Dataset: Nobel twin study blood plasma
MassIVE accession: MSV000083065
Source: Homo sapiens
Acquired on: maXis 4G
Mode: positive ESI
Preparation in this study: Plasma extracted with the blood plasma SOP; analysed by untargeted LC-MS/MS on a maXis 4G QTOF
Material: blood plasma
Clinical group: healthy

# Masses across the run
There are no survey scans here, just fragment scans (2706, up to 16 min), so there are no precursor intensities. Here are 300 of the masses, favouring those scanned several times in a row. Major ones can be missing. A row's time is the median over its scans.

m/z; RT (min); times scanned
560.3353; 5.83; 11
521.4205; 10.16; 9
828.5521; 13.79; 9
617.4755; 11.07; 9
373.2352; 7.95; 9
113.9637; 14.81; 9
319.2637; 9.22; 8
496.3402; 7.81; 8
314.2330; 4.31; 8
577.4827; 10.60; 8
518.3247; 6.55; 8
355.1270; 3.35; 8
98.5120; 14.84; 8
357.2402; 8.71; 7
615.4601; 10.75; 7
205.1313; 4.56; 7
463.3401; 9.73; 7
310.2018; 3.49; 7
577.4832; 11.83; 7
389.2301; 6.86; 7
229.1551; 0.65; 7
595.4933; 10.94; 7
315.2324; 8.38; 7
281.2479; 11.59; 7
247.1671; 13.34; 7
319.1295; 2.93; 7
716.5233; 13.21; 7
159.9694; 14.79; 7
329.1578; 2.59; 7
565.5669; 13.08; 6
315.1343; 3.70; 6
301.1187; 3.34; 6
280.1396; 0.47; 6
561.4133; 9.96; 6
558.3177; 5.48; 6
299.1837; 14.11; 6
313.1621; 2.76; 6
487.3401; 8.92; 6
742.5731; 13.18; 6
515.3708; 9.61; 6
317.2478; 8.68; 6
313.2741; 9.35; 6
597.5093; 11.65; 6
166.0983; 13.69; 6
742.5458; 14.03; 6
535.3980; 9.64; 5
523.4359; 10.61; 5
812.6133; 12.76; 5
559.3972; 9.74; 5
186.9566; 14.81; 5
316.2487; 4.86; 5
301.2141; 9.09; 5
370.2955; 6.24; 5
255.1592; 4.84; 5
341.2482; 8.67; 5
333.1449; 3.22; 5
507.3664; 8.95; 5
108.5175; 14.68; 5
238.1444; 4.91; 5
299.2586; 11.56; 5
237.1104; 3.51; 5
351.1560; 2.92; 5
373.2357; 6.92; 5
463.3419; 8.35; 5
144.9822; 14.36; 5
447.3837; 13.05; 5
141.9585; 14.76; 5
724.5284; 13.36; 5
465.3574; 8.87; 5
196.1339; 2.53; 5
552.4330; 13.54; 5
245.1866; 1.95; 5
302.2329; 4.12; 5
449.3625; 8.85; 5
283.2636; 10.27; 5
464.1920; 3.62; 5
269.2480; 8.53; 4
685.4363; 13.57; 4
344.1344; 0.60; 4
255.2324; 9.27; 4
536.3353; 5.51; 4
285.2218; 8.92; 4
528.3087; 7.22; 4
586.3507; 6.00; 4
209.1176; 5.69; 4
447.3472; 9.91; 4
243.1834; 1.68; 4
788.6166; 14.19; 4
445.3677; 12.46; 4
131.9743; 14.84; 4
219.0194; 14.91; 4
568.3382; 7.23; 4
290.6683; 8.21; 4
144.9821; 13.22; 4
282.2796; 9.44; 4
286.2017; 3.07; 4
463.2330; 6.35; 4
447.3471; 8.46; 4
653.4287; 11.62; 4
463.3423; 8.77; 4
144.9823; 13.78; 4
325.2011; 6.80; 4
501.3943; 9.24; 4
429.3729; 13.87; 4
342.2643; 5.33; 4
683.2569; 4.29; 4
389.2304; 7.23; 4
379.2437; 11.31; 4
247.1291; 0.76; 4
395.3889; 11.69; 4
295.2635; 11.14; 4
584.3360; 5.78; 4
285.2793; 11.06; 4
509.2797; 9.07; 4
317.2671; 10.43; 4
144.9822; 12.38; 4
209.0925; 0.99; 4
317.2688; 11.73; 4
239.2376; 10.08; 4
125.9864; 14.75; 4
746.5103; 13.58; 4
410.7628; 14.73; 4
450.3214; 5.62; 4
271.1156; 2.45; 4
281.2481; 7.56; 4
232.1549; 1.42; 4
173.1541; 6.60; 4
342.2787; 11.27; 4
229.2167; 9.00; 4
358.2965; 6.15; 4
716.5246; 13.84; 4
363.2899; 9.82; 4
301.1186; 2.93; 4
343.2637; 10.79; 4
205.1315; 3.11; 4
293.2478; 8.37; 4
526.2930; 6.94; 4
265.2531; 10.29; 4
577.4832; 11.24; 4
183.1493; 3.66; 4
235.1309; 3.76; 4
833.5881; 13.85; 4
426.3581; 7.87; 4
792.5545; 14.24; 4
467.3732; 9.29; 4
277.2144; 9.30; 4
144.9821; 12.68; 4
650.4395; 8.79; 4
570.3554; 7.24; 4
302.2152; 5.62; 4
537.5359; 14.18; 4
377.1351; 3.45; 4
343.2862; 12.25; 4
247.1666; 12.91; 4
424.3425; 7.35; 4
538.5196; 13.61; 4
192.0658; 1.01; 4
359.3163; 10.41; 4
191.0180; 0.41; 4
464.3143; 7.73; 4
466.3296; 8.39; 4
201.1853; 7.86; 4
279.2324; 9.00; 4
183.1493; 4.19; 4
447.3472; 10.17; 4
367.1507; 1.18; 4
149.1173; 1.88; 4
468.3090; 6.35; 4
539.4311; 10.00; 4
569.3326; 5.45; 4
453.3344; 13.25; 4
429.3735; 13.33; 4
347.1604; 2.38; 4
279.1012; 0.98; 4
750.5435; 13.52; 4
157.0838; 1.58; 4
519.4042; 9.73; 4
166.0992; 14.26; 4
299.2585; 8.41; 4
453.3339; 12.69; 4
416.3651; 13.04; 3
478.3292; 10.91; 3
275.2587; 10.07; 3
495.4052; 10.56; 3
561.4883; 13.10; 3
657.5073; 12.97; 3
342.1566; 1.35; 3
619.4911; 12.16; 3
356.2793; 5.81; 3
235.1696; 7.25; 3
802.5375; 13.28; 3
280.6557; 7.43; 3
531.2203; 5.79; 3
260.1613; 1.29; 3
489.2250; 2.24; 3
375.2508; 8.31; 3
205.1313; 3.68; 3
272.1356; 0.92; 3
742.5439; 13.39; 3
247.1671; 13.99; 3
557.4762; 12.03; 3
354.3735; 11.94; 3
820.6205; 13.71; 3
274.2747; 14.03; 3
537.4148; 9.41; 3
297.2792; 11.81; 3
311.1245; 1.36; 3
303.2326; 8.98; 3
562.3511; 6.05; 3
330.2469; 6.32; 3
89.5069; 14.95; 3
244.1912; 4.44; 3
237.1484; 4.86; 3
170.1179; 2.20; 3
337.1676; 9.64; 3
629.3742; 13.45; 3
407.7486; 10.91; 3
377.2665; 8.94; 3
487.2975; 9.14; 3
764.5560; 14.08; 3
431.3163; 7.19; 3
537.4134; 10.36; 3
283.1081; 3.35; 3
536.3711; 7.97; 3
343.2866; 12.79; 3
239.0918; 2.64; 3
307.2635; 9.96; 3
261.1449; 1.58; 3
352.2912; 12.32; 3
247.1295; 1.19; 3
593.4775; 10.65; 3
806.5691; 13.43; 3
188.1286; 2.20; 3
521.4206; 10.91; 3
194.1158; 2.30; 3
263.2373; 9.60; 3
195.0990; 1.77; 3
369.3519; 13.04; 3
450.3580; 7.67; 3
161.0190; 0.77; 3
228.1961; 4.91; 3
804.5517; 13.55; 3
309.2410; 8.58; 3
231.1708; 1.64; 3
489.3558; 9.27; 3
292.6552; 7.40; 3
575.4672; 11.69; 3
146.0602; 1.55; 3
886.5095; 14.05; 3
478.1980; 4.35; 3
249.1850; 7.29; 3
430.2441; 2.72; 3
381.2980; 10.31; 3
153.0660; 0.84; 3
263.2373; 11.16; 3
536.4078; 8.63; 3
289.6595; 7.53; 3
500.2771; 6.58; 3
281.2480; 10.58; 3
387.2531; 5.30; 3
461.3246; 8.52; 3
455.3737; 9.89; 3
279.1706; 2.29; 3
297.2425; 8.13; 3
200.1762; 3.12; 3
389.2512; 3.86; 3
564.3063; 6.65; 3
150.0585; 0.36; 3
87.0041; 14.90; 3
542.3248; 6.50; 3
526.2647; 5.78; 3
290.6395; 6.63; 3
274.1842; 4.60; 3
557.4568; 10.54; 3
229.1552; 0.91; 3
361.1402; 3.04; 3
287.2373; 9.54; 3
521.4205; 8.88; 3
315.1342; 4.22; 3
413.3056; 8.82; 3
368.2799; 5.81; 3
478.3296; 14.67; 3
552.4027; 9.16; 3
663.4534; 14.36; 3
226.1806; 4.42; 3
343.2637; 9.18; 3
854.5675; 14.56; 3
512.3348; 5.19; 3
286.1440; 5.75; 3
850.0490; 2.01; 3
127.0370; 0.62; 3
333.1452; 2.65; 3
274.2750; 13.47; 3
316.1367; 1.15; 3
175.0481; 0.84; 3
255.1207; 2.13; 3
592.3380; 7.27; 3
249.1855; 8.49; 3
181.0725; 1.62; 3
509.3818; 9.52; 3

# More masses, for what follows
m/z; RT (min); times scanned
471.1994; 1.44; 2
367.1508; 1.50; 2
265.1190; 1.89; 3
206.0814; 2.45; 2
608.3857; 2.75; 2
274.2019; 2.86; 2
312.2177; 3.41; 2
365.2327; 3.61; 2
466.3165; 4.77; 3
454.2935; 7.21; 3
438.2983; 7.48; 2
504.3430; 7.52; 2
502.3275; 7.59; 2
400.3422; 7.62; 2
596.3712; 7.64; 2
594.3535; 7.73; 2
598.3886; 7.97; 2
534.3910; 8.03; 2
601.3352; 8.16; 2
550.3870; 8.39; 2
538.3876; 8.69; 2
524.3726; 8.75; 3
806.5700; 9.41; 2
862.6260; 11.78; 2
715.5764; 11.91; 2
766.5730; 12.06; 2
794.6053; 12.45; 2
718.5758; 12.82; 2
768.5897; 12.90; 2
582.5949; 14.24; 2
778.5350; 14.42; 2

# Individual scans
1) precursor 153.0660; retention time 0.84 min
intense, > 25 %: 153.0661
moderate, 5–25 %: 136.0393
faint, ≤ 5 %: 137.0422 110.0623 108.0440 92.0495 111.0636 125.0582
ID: Neutral losses: NH3 to 136.0393. Likely N1-Methyl-4-pyridone-3-carboxamide, Cn1ccc(=O)c(C(N)=O)c1 (C7H8N2O2, [M+H]+). Class: Pyridines and derivatives.
Possible structures for C7H8N2O2 [M+H]+ (probability): N1-Methyl-4-pyridone-3-carboxamide, Cn1ccc(=O)c(C(N)=O)c1 0.78; other 0.22

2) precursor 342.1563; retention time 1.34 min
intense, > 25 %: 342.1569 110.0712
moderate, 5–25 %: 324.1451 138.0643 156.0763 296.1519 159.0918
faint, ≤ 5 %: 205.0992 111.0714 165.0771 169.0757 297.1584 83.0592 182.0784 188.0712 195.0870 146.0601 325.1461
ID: Level 3: C17H19N5O3 | [M+H]+ | His Trp from METLIN or isomer | C(=O)(O)C(Cc1c[nH]c2ccccc12)NC(=O)C(N)Cc1c[nH]cn1

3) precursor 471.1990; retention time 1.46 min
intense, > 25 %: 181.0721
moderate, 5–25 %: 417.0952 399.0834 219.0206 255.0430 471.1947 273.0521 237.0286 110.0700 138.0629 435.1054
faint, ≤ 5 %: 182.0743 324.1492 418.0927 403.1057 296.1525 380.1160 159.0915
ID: [M+H]+ of C22H26N6O6; probably NC(Cc1cnc[nH]1)C(=O)NC(Cc1c[nH]c2ccccc12)C(=O)NC(CCC(=O)O)C(=O)O or a near isomer. A better scan would help confirm this.

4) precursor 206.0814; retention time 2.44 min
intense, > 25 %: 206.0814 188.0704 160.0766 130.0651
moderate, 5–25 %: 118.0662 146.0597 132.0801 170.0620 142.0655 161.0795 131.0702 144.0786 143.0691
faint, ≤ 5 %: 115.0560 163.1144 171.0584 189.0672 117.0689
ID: Indolelactic acid, C11H11NO3, [M+H]+, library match (level 2). SMILES O=C(O)C(O)Cc1c[nH]c2ccccc12

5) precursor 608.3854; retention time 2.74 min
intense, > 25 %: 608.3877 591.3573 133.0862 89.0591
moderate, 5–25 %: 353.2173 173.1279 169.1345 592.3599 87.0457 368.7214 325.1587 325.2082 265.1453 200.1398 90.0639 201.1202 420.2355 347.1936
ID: Neutral losses: NH3 to 591.3573. Likely HO-PEG13-OH, OCCOCCOCCOCCOCCOCCOCCOCCOCCOCCOCCOCCOCCO (C26H54O14, [M+NH4]+).
Possible structures for C26H54O14 [M+NH4]+ (probability): HO-PEG13-OH, OCCOCCOCCOCCOCCOCCOCCOCCOCCOCCOCCOCCOCCO 0.83; other 0.17

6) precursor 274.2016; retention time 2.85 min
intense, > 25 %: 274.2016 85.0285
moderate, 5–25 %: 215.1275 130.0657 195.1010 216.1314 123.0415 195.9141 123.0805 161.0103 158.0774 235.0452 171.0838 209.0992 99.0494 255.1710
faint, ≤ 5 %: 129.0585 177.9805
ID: Neutral losses: C3H9N to 215.1275. A weak lead: CAR 7:0, C14H27NO4, [M+H]+.

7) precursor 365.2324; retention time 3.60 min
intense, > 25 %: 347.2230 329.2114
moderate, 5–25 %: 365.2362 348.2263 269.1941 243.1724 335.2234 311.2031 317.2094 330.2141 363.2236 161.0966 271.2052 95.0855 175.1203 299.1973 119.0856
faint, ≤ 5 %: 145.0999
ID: Neutral losses: H2O to 347.2230, 2 H2O to 329.2114. Tentatively Tetrahydrocortisone, CC12CCC(O)CC1CCC1C2C(=O)CC2(C)C1CCC2(O)C(=O)CO (C21H32O5, [M+H]+).
Possible structures for C21H32O5 [M+H]+ (probability): Tetrahydrocortisone, CC12CCC(O)CC1CCC1C2C(=O)CC2(C)C1CCC2(O)C(=O)CO 0.58; CC12CCC(=O)CC1CCC1C2C(=O)CC2(C)C1CCC2(O)C(O)CO 0.03; CC12CCC(=O)CC1CCC1C2CCC2(C)C(O)(C(=O)CO)CCC12O 0.03; other 0.36

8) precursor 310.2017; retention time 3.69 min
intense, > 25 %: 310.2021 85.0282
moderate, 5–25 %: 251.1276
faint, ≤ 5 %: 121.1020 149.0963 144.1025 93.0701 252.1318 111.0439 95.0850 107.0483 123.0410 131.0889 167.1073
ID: Lipid: CAR 10:3 (C17H27NO4, [M+H]+).

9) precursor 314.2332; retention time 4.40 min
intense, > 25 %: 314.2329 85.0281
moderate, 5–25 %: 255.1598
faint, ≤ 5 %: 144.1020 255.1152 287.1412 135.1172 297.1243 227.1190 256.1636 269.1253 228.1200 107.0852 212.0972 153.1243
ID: Level 3: CAR 10:1 | C17H31NO4 | [M+H]+.

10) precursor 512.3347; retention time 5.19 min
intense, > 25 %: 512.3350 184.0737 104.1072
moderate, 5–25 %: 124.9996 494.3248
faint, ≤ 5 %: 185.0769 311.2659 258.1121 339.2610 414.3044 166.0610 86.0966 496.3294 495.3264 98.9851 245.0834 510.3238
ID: Neutral losses: H2O to 494.3248. A weak lead: LPC 16:0;O, C24H50NO8P, [M+H]+.

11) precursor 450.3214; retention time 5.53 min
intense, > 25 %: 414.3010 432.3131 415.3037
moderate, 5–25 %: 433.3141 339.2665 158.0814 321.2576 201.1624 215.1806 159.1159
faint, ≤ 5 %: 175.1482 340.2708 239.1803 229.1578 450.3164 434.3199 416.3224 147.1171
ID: [M+H]+ of Glycoursodeoxycholic acid (C26H43NO5); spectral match. CC(CCC(=O)NCC(=O)O)C1CCC2C3C(O)CC4CC(O)CCC4(C)C3CCC12C Stereochemistry is not determined.

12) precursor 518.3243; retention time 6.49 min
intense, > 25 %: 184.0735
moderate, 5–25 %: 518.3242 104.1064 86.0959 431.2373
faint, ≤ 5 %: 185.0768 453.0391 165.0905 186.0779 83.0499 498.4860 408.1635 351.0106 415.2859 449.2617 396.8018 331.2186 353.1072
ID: Fragments are those of a lysophosphatidylcholine. Mass fits LPC 18:3, C26H48NO7P, as [M+H]+.

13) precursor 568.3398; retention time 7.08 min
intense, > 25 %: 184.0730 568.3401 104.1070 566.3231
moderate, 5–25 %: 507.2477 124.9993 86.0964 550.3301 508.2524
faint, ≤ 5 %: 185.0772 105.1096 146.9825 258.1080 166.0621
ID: Probably LPC 22:6, C30H50NO7P, as [M+H]+.

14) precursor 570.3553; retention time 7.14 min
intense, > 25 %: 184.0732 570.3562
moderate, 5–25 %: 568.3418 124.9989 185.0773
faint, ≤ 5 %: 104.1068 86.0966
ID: LPC 22:5, C30H52NO7P, [M+H]+; lysophosphatidylcholine by its class-specific fragments. Double-bond position and branching are not determined.

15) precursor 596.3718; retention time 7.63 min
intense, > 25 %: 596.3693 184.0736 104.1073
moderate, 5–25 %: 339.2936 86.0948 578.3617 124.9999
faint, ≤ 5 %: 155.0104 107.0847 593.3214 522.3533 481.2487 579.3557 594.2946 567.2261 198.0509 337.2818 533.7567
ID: Level 3: LPC 24:6 | C32H54NO7P | [M+H]+. The chain is known only by its carbons and double bonds.

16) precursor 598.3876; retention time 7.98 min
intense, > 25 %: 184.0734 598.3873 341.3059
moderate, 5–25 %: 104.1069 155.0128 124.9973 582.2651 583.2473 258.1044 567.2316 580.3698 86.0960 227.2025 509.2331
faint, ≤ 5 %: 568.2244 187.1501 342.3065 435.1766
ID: lysophosphatidylcholine; LPC 24:5; C32H56NO7P; [M+H]+. Double-bond position and branching are not determined.

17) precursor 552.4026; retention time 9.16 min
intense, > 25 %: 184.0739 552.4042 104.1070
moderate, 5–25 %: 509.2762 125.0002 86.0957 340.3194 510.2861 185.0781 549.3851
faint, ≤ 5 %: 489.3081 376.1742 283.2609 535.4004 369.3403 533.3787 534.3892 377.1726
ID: [M+H]+ of LPC 20:0, C28H58NO7P (rule-based lipid annotation). The spectrum gives chain length, not branching or attachment site.

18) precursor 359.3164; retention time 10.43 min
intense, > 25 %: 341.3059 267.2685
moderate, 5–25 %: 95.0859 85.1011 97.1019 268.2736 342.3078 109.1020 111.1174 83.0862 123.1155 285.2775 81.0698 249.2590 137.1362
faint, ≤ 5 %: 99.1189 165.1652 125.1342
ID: Tentative: MG 18:0 (C21H42O4, [M+H]+). Branching and the place of the chain on the backbone are not determined.

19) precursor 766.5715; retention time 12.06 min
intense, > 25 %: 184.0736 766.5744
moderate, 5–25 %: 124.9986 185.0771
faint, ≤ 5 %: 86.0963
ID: [M+H]+ of PC O-36:5, C44H80NO7P (rule-based lipid annotation). Only the total of carbons and double bonds is known.

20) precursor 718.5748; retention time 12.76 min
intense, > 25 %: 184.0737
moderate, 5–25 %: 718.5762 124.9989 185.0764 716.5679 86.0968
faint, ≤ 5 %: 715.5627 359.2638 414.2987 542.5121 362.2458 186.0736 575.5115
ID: Lipid: PC O-32:1 (C40H80NO7P, [M+H]+). Only the total of carbons and double bonds is known.

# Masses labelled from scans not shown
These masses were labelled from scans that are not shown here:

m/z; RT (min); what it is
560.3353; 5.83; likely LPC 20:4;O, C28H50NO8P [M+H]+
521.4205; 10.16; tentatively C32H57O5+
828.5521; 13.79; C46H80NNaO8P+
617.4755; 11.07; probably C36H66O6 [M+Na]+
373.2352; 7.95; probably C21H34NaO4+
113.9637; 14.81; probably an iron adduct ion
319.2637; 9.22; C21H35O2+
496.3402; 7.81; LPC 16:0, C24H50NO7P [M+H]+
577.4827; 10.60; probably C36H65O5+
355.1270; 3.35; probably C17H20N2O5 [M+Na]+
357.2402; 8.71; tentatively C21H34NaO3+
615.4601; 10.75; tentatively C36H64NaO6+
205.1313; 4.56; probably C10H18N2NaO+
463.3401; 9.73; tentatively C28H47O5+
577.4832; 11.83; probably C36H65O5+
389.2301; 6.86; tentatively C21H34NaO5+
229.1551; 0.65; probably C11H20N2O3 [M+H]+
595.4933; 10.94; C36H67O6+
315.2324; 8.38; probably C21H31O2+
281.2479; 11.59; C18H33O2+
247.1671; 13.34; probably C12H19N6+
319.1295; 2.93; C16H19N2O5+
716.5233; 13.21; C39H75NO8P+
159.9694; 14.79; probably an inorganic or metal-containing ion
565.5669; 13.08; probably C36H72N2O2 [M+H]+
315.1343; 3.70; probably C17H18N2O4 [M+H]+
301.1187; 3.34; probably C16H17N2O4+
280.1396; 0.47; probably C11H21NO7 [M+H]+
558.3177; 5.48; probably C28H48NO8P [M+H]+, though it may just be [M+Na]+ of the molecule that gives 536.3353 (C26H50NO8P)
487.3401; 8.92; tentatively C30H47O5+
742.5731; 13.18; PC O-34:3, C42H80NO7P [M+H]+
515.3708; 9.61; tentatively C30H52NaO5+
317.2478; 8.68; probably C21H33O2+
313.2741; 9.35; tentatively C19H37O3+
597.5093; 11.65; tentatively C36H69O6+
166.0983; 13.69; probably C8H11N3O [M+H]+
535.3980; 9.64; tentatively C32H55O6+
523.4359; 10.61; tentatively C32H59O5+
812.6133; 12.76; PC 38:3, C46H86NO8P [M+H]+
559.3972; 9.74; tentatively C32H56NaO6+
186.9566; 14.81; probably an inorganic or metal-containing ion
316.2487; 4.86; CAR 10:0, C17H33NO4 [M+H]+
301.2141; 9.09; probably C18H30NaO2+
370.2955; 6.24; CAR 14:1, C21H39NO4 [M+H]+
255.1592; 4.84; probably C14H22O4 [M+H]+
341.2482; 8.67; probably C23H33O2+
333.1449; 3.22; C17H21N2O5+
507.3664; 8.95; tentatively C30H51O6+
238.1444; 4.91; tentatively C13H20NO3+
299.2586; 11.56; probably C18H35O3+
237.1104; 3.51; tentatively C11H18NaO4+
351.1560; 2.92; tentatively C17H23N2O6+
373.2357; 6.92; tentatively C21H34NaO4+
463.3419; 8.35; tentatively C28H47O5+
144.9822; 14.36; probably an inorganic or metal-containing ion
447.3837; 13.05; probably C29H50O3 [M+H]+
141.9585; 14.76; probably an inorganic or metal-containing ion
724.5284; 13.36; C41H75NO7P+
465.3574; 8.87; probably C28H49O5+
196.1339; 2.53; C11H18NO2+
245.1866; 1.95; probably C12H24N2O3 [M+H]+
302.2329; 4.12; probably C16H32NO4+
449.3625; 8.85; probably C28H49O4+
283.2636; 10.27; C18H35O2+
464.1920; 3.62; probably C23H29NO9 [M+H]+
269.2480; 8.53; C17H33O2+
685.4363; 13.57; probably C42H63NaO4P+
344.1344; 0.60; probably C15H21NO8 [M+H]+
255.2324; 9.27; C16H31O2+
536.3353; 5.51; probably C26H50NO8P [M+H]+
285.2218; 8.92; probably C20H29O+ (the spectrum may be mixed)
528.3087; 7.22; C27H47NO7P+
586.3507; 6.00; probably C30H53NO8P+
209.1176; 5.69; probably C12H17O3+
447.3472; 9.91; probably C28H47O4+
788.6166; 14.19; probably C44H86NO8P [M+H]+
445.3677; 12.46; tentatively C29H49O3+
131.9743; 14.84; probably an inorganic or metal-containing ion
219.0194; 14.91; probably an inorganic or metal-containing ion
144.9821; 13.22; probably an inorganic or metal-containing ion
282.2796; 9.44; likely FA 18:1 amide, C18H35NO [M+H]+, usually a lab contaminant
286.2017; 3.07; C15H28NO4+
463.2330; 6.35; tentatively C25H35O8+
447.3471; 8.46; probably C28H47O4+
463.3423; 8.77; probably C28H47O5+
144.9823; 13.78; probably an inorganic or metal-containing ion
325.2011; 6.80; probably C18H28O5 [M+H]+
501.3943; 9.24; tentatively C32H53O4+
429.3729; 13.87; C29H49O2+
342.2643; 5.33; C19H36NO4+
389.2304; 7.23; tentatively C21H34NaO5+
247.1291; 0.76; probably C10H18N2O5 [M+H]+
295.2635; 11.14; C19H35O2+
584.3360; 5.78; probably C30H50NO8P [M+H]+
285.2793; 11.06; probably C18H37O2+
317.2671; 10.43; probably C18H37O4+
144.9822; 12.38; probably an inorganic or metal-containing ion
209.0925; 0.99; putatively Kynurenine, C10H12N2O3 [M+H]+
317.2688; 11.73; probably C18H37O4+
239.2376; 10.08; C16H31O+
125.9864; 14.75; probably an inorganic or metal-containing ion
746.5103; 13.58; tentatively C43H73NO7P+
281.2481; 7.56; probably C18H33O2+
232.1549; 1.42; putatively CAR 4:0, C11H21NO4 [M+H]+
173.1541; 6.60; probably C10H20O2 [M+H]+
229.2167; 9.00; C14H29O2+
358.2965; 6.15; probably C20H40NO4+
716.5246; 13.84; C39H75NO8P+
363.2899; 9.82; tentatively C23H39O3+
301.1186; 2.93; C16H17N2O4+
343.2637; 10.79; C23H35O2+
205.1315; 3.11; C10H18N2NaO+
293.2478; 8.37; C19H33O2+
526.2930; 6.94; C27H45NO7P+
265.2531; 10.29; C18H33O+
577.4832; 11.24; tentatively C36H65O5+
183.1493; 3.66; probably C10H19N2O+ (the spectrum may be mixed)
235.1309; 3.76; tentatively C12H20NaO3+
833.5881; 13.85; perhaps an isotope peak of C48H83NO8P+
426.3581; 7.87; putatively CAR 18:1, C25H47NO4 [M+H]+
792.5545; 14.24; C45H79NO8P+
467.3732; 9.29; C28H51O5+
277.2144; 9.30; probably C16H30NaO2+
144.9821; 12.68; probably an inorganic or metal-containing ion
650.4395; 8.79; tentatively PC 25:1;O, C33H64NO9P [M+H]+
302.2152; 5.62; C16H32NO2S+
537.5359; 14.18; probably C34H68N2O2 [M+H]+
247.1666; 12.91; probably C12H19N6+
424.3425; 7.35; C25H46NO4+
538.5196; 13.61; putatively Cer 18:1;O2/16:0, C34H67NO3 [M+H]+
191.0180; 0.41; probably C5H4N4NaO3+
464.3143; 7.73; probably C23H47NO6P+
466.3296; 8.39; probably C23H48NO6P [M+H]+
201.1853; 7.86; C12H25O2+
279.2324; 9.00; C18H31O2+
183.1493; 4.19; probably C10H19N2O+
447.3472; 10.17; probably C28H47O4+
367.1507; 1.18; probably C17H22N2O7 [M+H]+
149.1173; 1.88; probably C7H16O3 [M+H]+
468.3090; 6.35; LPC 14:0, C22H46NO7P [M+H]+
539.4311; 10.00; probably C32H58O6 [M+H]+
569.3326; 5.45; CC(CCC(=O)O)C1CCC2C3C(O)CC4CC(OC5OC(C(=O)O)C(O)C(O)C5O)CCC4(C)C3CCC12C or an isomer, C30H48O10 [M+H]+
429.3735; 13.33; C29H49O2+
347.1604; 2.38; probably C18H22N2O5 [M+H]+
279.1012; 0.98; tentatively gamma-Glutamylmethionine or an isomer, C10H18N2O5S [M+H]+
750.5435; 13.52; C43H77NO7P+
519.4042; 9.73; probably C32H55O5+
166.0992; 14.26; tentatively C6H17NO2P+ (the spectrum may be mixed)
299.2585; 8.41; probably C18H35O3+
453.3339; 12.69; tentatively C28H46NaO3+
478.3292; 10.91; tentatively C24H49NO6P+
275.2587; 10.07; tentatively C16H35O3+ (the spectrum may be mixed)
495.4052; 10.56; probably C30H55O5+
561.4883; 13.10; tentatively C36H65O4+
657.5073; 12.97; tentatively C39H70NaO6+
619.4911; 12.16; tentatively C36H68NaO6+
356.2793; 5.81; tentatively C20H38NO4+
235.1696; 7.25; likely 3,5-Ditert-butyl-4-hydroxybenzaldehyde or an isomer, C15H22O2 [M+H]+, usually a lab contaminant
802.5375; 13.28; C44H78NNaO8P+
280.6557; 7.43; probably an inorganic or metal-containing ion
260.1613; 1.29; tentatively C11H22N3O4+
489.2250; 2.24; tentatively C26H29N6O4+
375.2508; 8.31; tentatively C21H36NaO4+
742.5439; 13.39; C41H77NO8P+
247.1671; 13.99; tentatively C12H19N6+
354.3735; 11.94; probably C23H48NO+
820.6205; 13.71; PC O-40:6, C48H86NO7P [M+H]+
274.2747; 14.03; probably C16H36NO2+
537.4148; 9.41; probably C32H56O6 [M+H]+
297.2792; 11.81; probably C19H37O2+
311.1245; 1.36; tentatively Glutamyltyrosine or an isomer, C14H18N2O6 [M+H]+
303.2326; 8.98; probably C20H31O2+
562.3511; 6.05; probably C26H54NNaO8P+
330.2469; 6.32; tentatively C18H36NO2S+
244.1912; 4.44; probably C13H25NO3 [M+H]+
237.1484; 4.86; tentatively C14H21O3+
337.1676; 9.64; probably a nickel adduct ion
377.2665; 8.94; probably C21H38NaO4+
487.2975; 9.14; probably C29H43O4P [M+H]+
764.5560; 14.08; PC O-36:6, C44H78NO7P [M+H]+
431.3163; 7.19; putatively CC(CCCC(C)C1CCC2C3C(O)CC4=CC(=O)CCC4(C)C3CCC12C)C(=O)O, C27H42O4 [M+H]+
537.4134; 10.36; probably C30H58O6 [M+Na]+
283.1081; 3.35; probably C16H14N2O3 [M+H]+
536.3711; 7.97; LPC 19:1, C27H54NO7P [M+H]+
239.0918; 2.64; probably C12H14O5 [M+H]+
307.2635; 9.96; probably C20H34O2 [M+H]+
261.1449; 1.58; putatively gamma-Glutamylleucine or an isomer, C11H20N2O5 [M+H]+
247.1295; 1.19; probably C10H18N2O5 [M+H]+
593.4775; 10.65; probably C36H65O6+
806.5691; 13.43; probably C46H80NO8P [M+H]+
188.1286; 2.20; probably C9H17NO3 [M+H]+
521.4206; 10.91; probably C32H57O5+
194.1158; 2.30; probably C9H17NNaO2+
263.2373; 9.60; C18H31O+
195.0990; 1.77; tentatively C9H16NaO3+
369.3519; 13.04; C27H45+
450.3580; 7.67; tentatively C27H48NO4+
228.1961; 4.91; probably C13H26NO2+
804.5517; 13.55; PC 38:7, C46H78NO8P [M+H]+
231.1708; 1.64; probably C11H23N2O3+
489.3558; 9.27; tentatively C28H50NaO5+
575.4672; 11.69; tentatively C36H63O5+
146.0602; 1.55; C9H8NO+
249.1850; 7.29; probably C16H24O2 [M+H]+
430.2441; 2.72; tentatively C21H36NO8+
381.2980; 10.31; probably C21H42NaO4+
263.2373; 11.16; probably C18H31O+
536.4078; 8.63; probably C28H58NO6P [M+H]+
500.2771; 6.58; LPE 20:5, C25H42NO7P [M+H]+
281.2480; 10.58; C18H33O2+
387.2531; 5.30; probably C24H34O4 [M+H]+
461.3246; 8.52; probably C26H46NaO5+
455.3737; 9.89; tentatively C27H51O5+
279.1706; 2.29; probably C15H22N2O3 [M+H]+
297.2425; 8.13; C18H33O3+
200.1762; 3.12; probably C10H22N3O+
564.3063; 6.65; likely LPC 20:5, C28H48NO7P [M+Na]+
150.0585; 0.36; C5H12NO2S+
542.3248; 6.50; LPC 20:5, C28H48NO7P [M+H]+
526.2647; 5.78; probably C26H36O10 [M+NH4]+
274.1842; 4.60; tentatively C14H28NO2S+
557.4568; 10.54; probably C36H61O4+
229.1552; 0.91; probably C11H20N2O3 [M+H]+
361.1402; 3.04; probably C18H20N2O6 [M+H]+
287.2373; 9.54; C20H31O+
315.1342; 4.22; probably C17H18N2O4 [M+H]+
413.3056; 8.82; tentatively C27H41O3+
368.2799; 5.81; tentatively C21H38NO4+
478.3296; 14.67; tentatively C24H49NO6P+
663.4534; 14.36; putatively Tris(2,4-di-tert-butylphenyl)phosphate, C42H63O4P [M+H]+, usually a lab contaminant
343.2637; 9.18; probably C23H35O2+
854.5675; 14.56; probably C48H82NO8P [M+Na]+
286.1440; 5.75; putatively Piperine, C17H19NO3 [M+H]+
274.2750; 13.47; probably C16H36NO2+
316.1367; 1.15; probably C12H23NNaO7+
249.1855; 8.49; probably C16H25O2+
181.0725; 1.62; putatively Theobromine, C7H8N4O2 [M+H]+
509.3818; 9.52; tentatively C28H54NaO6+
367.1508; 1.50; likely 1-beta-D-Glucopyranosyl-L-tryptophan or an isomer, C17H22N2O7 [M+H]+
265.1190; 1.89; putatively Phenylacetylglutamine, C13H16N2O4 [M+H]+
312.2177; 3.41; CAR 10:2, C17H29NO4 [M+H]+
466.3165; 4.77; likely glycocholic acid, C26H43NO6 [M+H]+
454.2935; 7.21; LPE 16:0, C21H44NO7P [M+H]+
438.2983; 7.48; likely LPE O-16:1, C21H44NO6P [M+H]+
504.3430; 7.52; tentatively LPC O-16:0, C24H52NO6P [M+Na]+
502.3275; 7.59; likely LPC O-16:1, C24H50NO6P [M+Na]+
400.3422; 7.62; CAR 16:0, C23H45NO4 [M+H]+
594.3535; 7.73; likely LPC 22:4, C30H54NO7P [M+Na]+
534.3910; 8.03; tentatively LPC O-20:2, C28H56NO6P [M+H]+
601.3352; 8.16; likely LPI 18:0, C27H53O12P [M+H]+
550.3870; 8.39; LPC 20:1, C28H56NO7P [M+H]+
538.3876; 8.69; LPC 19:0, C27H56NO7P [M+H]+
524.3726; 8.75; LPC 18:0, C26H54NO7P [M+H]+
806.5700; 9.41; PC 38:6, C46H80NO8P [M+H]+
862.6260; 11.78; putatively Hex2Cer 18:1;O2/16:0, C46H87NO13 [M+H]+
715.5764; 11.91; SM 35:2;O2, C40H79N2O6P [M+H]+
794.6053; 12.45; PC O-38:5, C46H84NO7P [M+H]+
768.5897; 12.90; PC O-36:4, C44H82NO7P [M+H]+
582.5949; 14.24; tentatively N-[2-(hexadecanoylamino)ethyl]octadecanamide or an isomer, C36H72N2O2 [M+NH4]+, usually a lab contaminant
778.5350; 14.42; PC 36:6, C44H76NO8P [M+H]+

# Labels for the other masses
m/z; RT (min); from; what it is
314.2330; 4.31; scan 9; CAR 10:1, C17H31NO4 [M+H]+
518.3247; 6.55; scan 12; LPC 18:3, C26H48NO7P [M+H]+
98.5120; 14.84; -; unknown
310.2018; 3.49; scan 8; CAR 10:3, C17H27NO4 [M+H]+
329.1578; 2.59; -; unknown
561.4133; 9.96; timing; probably [M+Na]+ of the molecule that gives 539.4311 (C32H58O6)
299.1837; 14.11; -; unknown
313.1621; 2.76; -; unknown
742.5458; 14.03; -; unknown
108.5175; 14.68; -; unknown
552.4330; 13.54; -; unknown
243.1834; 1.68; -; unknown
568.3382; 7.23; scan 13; likely LPC 22:6, C30H50NO7P [M+H]+
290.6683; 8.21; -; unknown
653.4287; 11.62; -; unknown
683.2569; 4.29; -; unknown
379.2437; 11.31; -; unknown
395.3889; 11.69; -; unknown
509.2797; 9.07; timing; probably [M+Na]+ of the molecule that gives 487.2975 (C29H43O4P)
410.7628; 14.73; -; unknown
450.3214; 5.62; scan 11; putatively Glycoursodeoxycholic acid, C26H43NO5 [M+H]+
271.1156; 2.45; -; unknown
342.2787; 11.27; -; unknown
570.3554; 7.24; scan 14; LPC 22:5, C30H52NO7P [M+H]+
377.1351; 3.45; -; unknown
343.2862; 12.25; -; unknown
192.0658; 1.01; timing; probably [M+H-NH3]+ of the molecule that gives 209.0925 (putatively Kynurenine)
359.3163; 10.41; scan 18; tentatively MG 18:0 or an isomer, C21H42O4 [M+H]+
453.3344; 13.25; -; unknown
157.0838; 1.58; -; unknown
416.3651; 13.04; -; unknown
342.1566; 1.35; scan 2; tentatively His Trp from METLIN or an isomer, C17H19N5O3 [M+H]+
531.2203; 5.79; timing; probably [M+Na]+ of the molecule that gives 526.2647 (C26H36O10)
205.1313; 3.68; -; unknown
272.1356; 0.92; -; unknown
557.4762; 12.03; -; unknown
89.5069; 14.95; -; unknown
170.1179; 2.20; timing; probably [M+H-H2O]+ of the molecule that gives 188.1286 (C9H17NO3)
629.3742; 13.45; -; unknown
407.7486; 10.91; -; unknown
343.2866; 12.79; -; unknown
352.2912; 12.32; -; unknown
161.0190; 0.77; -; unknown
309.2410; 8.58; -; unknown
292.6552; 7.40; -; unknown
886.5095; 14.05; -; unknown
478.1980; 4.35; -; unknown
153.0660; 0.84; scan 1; likely N1-Methyl-4-pyridone-3-carboxamide, C7H8N2O2 [M+H]+
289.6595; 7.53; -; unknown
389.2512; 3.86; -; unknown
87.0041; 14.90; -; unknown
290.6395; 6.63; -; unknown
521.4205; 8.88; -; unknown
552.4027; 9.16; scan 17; LPC 20:0, C28H58NO7P [M+H]+
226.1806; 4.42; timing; probably [M+H-H2O]+ of the molecule that gives 244.1912 (C13H25NO3)
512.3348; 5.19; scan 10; tentatively LPC 16:0;O, C24H50NO8P [M+H]+
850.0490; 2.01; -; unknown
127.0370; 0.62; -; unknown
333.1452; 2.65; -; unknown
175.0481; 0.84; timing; probably [M+Na]+ of the molecule that gives 153.0660 (likely N1-Methyl-4-pyridone-3-carboxamide)
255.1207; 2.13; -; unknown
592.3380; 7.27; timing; probably [M+Na]+ of the molecule that gives 570.3554 (LPC 22:5)
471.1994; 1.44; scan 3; likely NC(Cc1cnc[nH]1)C(=O)NC(Cc1c[nH]c2ccccc12)C(=O)NC(CCC(=O)O)C(=O)O or an isomer, C22H26N6O6 [M+H]+
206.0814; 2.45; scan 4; putatively Indolelactic acid, C11H11NO3 [M+H]+
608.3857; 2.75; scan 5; likely HO-PEG13-OH, C26H54O14 [M+NH4]+, usually a lab contaminant
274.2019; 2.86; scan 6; tentatively CAR 7:0, C14H27NO4 [M+H]+
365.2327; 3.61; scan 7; tentatively Tetrahydrocortisone, C21H32O5 [M+H]+
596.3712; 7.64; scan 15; LPC 24:6, C32H54NO7P [M+H]+
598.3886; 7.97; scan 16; LPC 24:5, C32H56NO7P [M+H]+
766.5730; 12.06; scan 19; PC O-36:5, C44H80NO7P [M+H]+
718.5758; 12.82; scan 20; PC O-32:1, C40H80NO7P [M+H]+

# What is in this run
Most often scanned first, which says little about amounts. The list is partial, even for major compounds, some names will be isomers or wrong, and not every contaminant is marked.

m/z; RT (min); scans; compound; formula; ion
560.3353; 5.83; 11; likely LPC 20:4;O; C28H50NO8P; [M+H]+
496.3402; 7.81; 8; LPC 16:0; C24H50NO7P; [M+H]+
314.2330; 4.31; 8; CAR 10:1; C17H31NO4; [M+H]+
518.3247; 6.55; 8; LPC 18:3; C26H48NO7P; [M+H]+
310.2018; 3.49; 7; CAR 10:3; C17H27NO4; [M+H]+
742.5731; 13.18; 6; PC O-34:3; C42H80NO7P; [M+H]+
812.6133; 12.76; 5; PC 38:3; C46H86NO8P; [M+H]+
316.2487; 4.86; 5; CAR 10:0; C17H33NO4; [M+H]+
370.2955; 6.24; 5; CAR 14:1; C21H39NO4; [M+H]+
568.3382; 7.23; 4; likely LPC 22:6; C30H50NO7P; [M+H]+
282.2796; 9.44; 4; likely FA 18:1 amide, usually a lab contaminant; C18H35NO; [M+H]+
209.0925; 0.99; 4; putatively Kynurenine; C10H12N2O3; [M+H]+
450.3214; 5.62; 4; putatively Glycoursodeoxycholic acid; C26H43NO5; [M+H]+
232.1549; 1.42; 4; putatively CAR 4:0; C11H21NO4; [M+H]+
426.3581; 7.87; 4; putatively CAR 18:1; C25H47NO4; [M+H]+
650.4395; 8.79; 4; tentatively PC 25:1;O; C33H64NO9P; [M+H]+
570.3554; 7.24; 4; LPC 22:5; C30H52NO7P; [M+H]+
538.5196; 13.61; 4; putatively Cer 18:1;O2/16:0; C34H67NO3; [M+H]+
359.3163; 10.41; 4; tentatively MG 18:0 or an isomer; C21H42O4; [M+H]+
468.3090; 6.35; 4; LPC 14:0; C22H46NO7P; [M+H]+
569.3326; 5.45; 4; CC(CCC(=O)O)C1CCC2C3C(O)CC4CC(OC5OC(C(=O)O)C(O)C(O)C5O)CCC4(C)C3CCC12C or an isomer; C30H48O10; [M+H]+
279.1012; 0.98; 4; tentatively gamma-Glutamylmethionine or an isomer; C10H18N2O5S; [M+H]+
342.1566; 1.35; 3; tentatively His Trp from METLIN or an isomer; C17H19N5O3; [M+H]+
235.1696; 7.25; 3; likely 3,5-Ditert-butyl-4-hydroxybenzaldehyde or an isomer, usually a lab contaminant; C15H22O2; [M+H]+
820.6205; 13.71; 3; PC O-40:6; C48H86NO7P; [M+H]+
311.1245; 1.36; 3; tentatively Glutamyltyrosine or an isomer; C14H18N2O6; [M+H]+
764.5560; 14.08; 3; PC O-36:6; C44H78NO7P; [M+H]+
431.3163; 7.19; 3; putatively CC(CCCC(C)C1CCC2C3C(O)CC4=CC(=O)CCC4(C)C3CCC12C)C(=O)O; C27H42O4; [M+H]+
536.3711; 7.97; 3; LPC 19:1; C27H54NO7P; [M+H]+
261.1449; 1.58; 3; putatively gamma-Glutamylleucine or an isomer; C11H20N2O5; [M+H]+
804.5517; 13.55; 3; PC 38:7; C46H78NO8P; [M+H]+
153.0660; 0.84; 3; likely N1-Methyl-4-pyridone-3-carboxamide; C7H8N2O2; [M+H]+
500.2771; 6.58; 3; LPE 20:5; C25H42NO7P; [M+H]+
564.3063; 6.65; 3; likely LPC 20:5; C28H48NO7P; [M+Na]+
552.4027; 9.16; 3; LPC 20:0; C28H58NO7P; [M+H]+
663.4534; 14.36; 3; putatively Tris(2,4-di-tert-butylphenyl)phosphate, usually a lab contaminant; C42H63O4P; [M+H]+
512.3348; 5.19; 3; tentatively LPC 16:0;O; C24H50NO8P; [M+H]+
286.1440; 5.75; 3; putatively Piperine; C17H19NO3; [M+H]+
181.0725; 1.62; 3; putatively Theobromine; C7H8N4O2; [M+H]+
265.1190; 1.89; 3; putatively Phenylacetylglutamine; C13H16N2O4; [M+H]+
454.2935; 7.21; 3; LPE 16:0; C21H44NO7P; [M+H]+
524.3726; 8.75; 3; LPC 18:0; C26H54NO7P; [M+H]+
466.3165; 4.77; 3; likely glycocholic acid; C26H43NO6; [M+H]+
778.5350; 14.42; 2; PC 36:6; C44H76NO8P; [M+H]+
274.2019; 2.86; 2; tentatively CAR 7:0; C14H27NO4; [M+H]+
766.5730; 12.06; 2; PC O-36:5; C44H80NO7P; [M+H]+
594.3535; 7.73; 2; likely LPC 22:4; C30H54NO7P; [M+Na]+
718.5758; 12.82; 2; PC O-32:1; C40H80NO7P; [M+H]+
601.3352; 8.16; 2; likely LPI 18:0; C27H53O12P; [M+H]+
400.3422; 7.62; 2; CAR 16:0; C23H45NO4; [M+H]+
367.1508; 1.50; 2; likely 1-beta-D-Glucopyranosyl-L-tryptophan or an isomer; C17H22N2O7; [M+H]+
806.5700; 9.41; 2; PC 38:6; C46H80NO8P; [M+H]+
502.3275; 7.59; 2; likely LPC O-16:1; C24H50NO6P; [M+Na]+
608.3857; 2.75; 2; likely HO-PEG13-OH, usually a lab contaminant; C26H54O14; [M+NH4]+
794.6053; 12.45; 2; PC O-38:5; C46H84NO7P; [M+H]+
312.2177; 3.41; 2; CAR 10:2; C17H29NO4; [M+H]+
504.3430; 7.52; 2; tentatively LPC O-16:0; C24H52NO6P; [M+Na]+
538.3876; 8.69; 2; LPC 19:0; C27H56NO7P; [M+H]+
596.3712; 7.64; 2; LPC 24:6; C32H54NO7P; [M+H]+
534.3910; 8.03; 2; tentatively LPC O-20:2; C28H56NO6P; [M+H]+
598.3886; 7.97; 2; LPC 24:5; C32H56NO7P; [M+H]+
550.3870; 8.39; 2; LPC 20:1; C28H56NO7P; [M+H]+
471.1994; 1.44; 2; likely NC(Cc1cnc[nH]1)C(=O)NC(Cc1c[nH]c2ccccc12)C(=O)NC(CCC(=O)O)C(=O)O or an isomer; C22H26N6O6; [M+H]+
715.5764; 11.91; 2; SM 35:2;O2; C40H79N2O6P; [M+H]+
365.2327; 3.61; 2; tentatively Tetrahydrocortisone; C21H32O5; [M+H]+
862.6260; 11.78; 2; putatively Hex2Cer 18:1;O2/16:0; C46H87NO13; [M+H]+
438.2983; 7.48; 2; likely LPE O-16:1; C21H44NO6P; [M+H]+
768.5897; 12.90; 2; PC O-36:4; C44H82NO7P; [M+H]+
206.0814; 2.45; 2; putatively Indolelactic acid; C11H11NO3; [M+H]+
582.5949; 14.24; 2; tentatively N-[2-(hexadecanoylamino)ethyl]octadecanamide or an isomer, usually a lab contaminant; C36H72N2O2; [M+NH4]+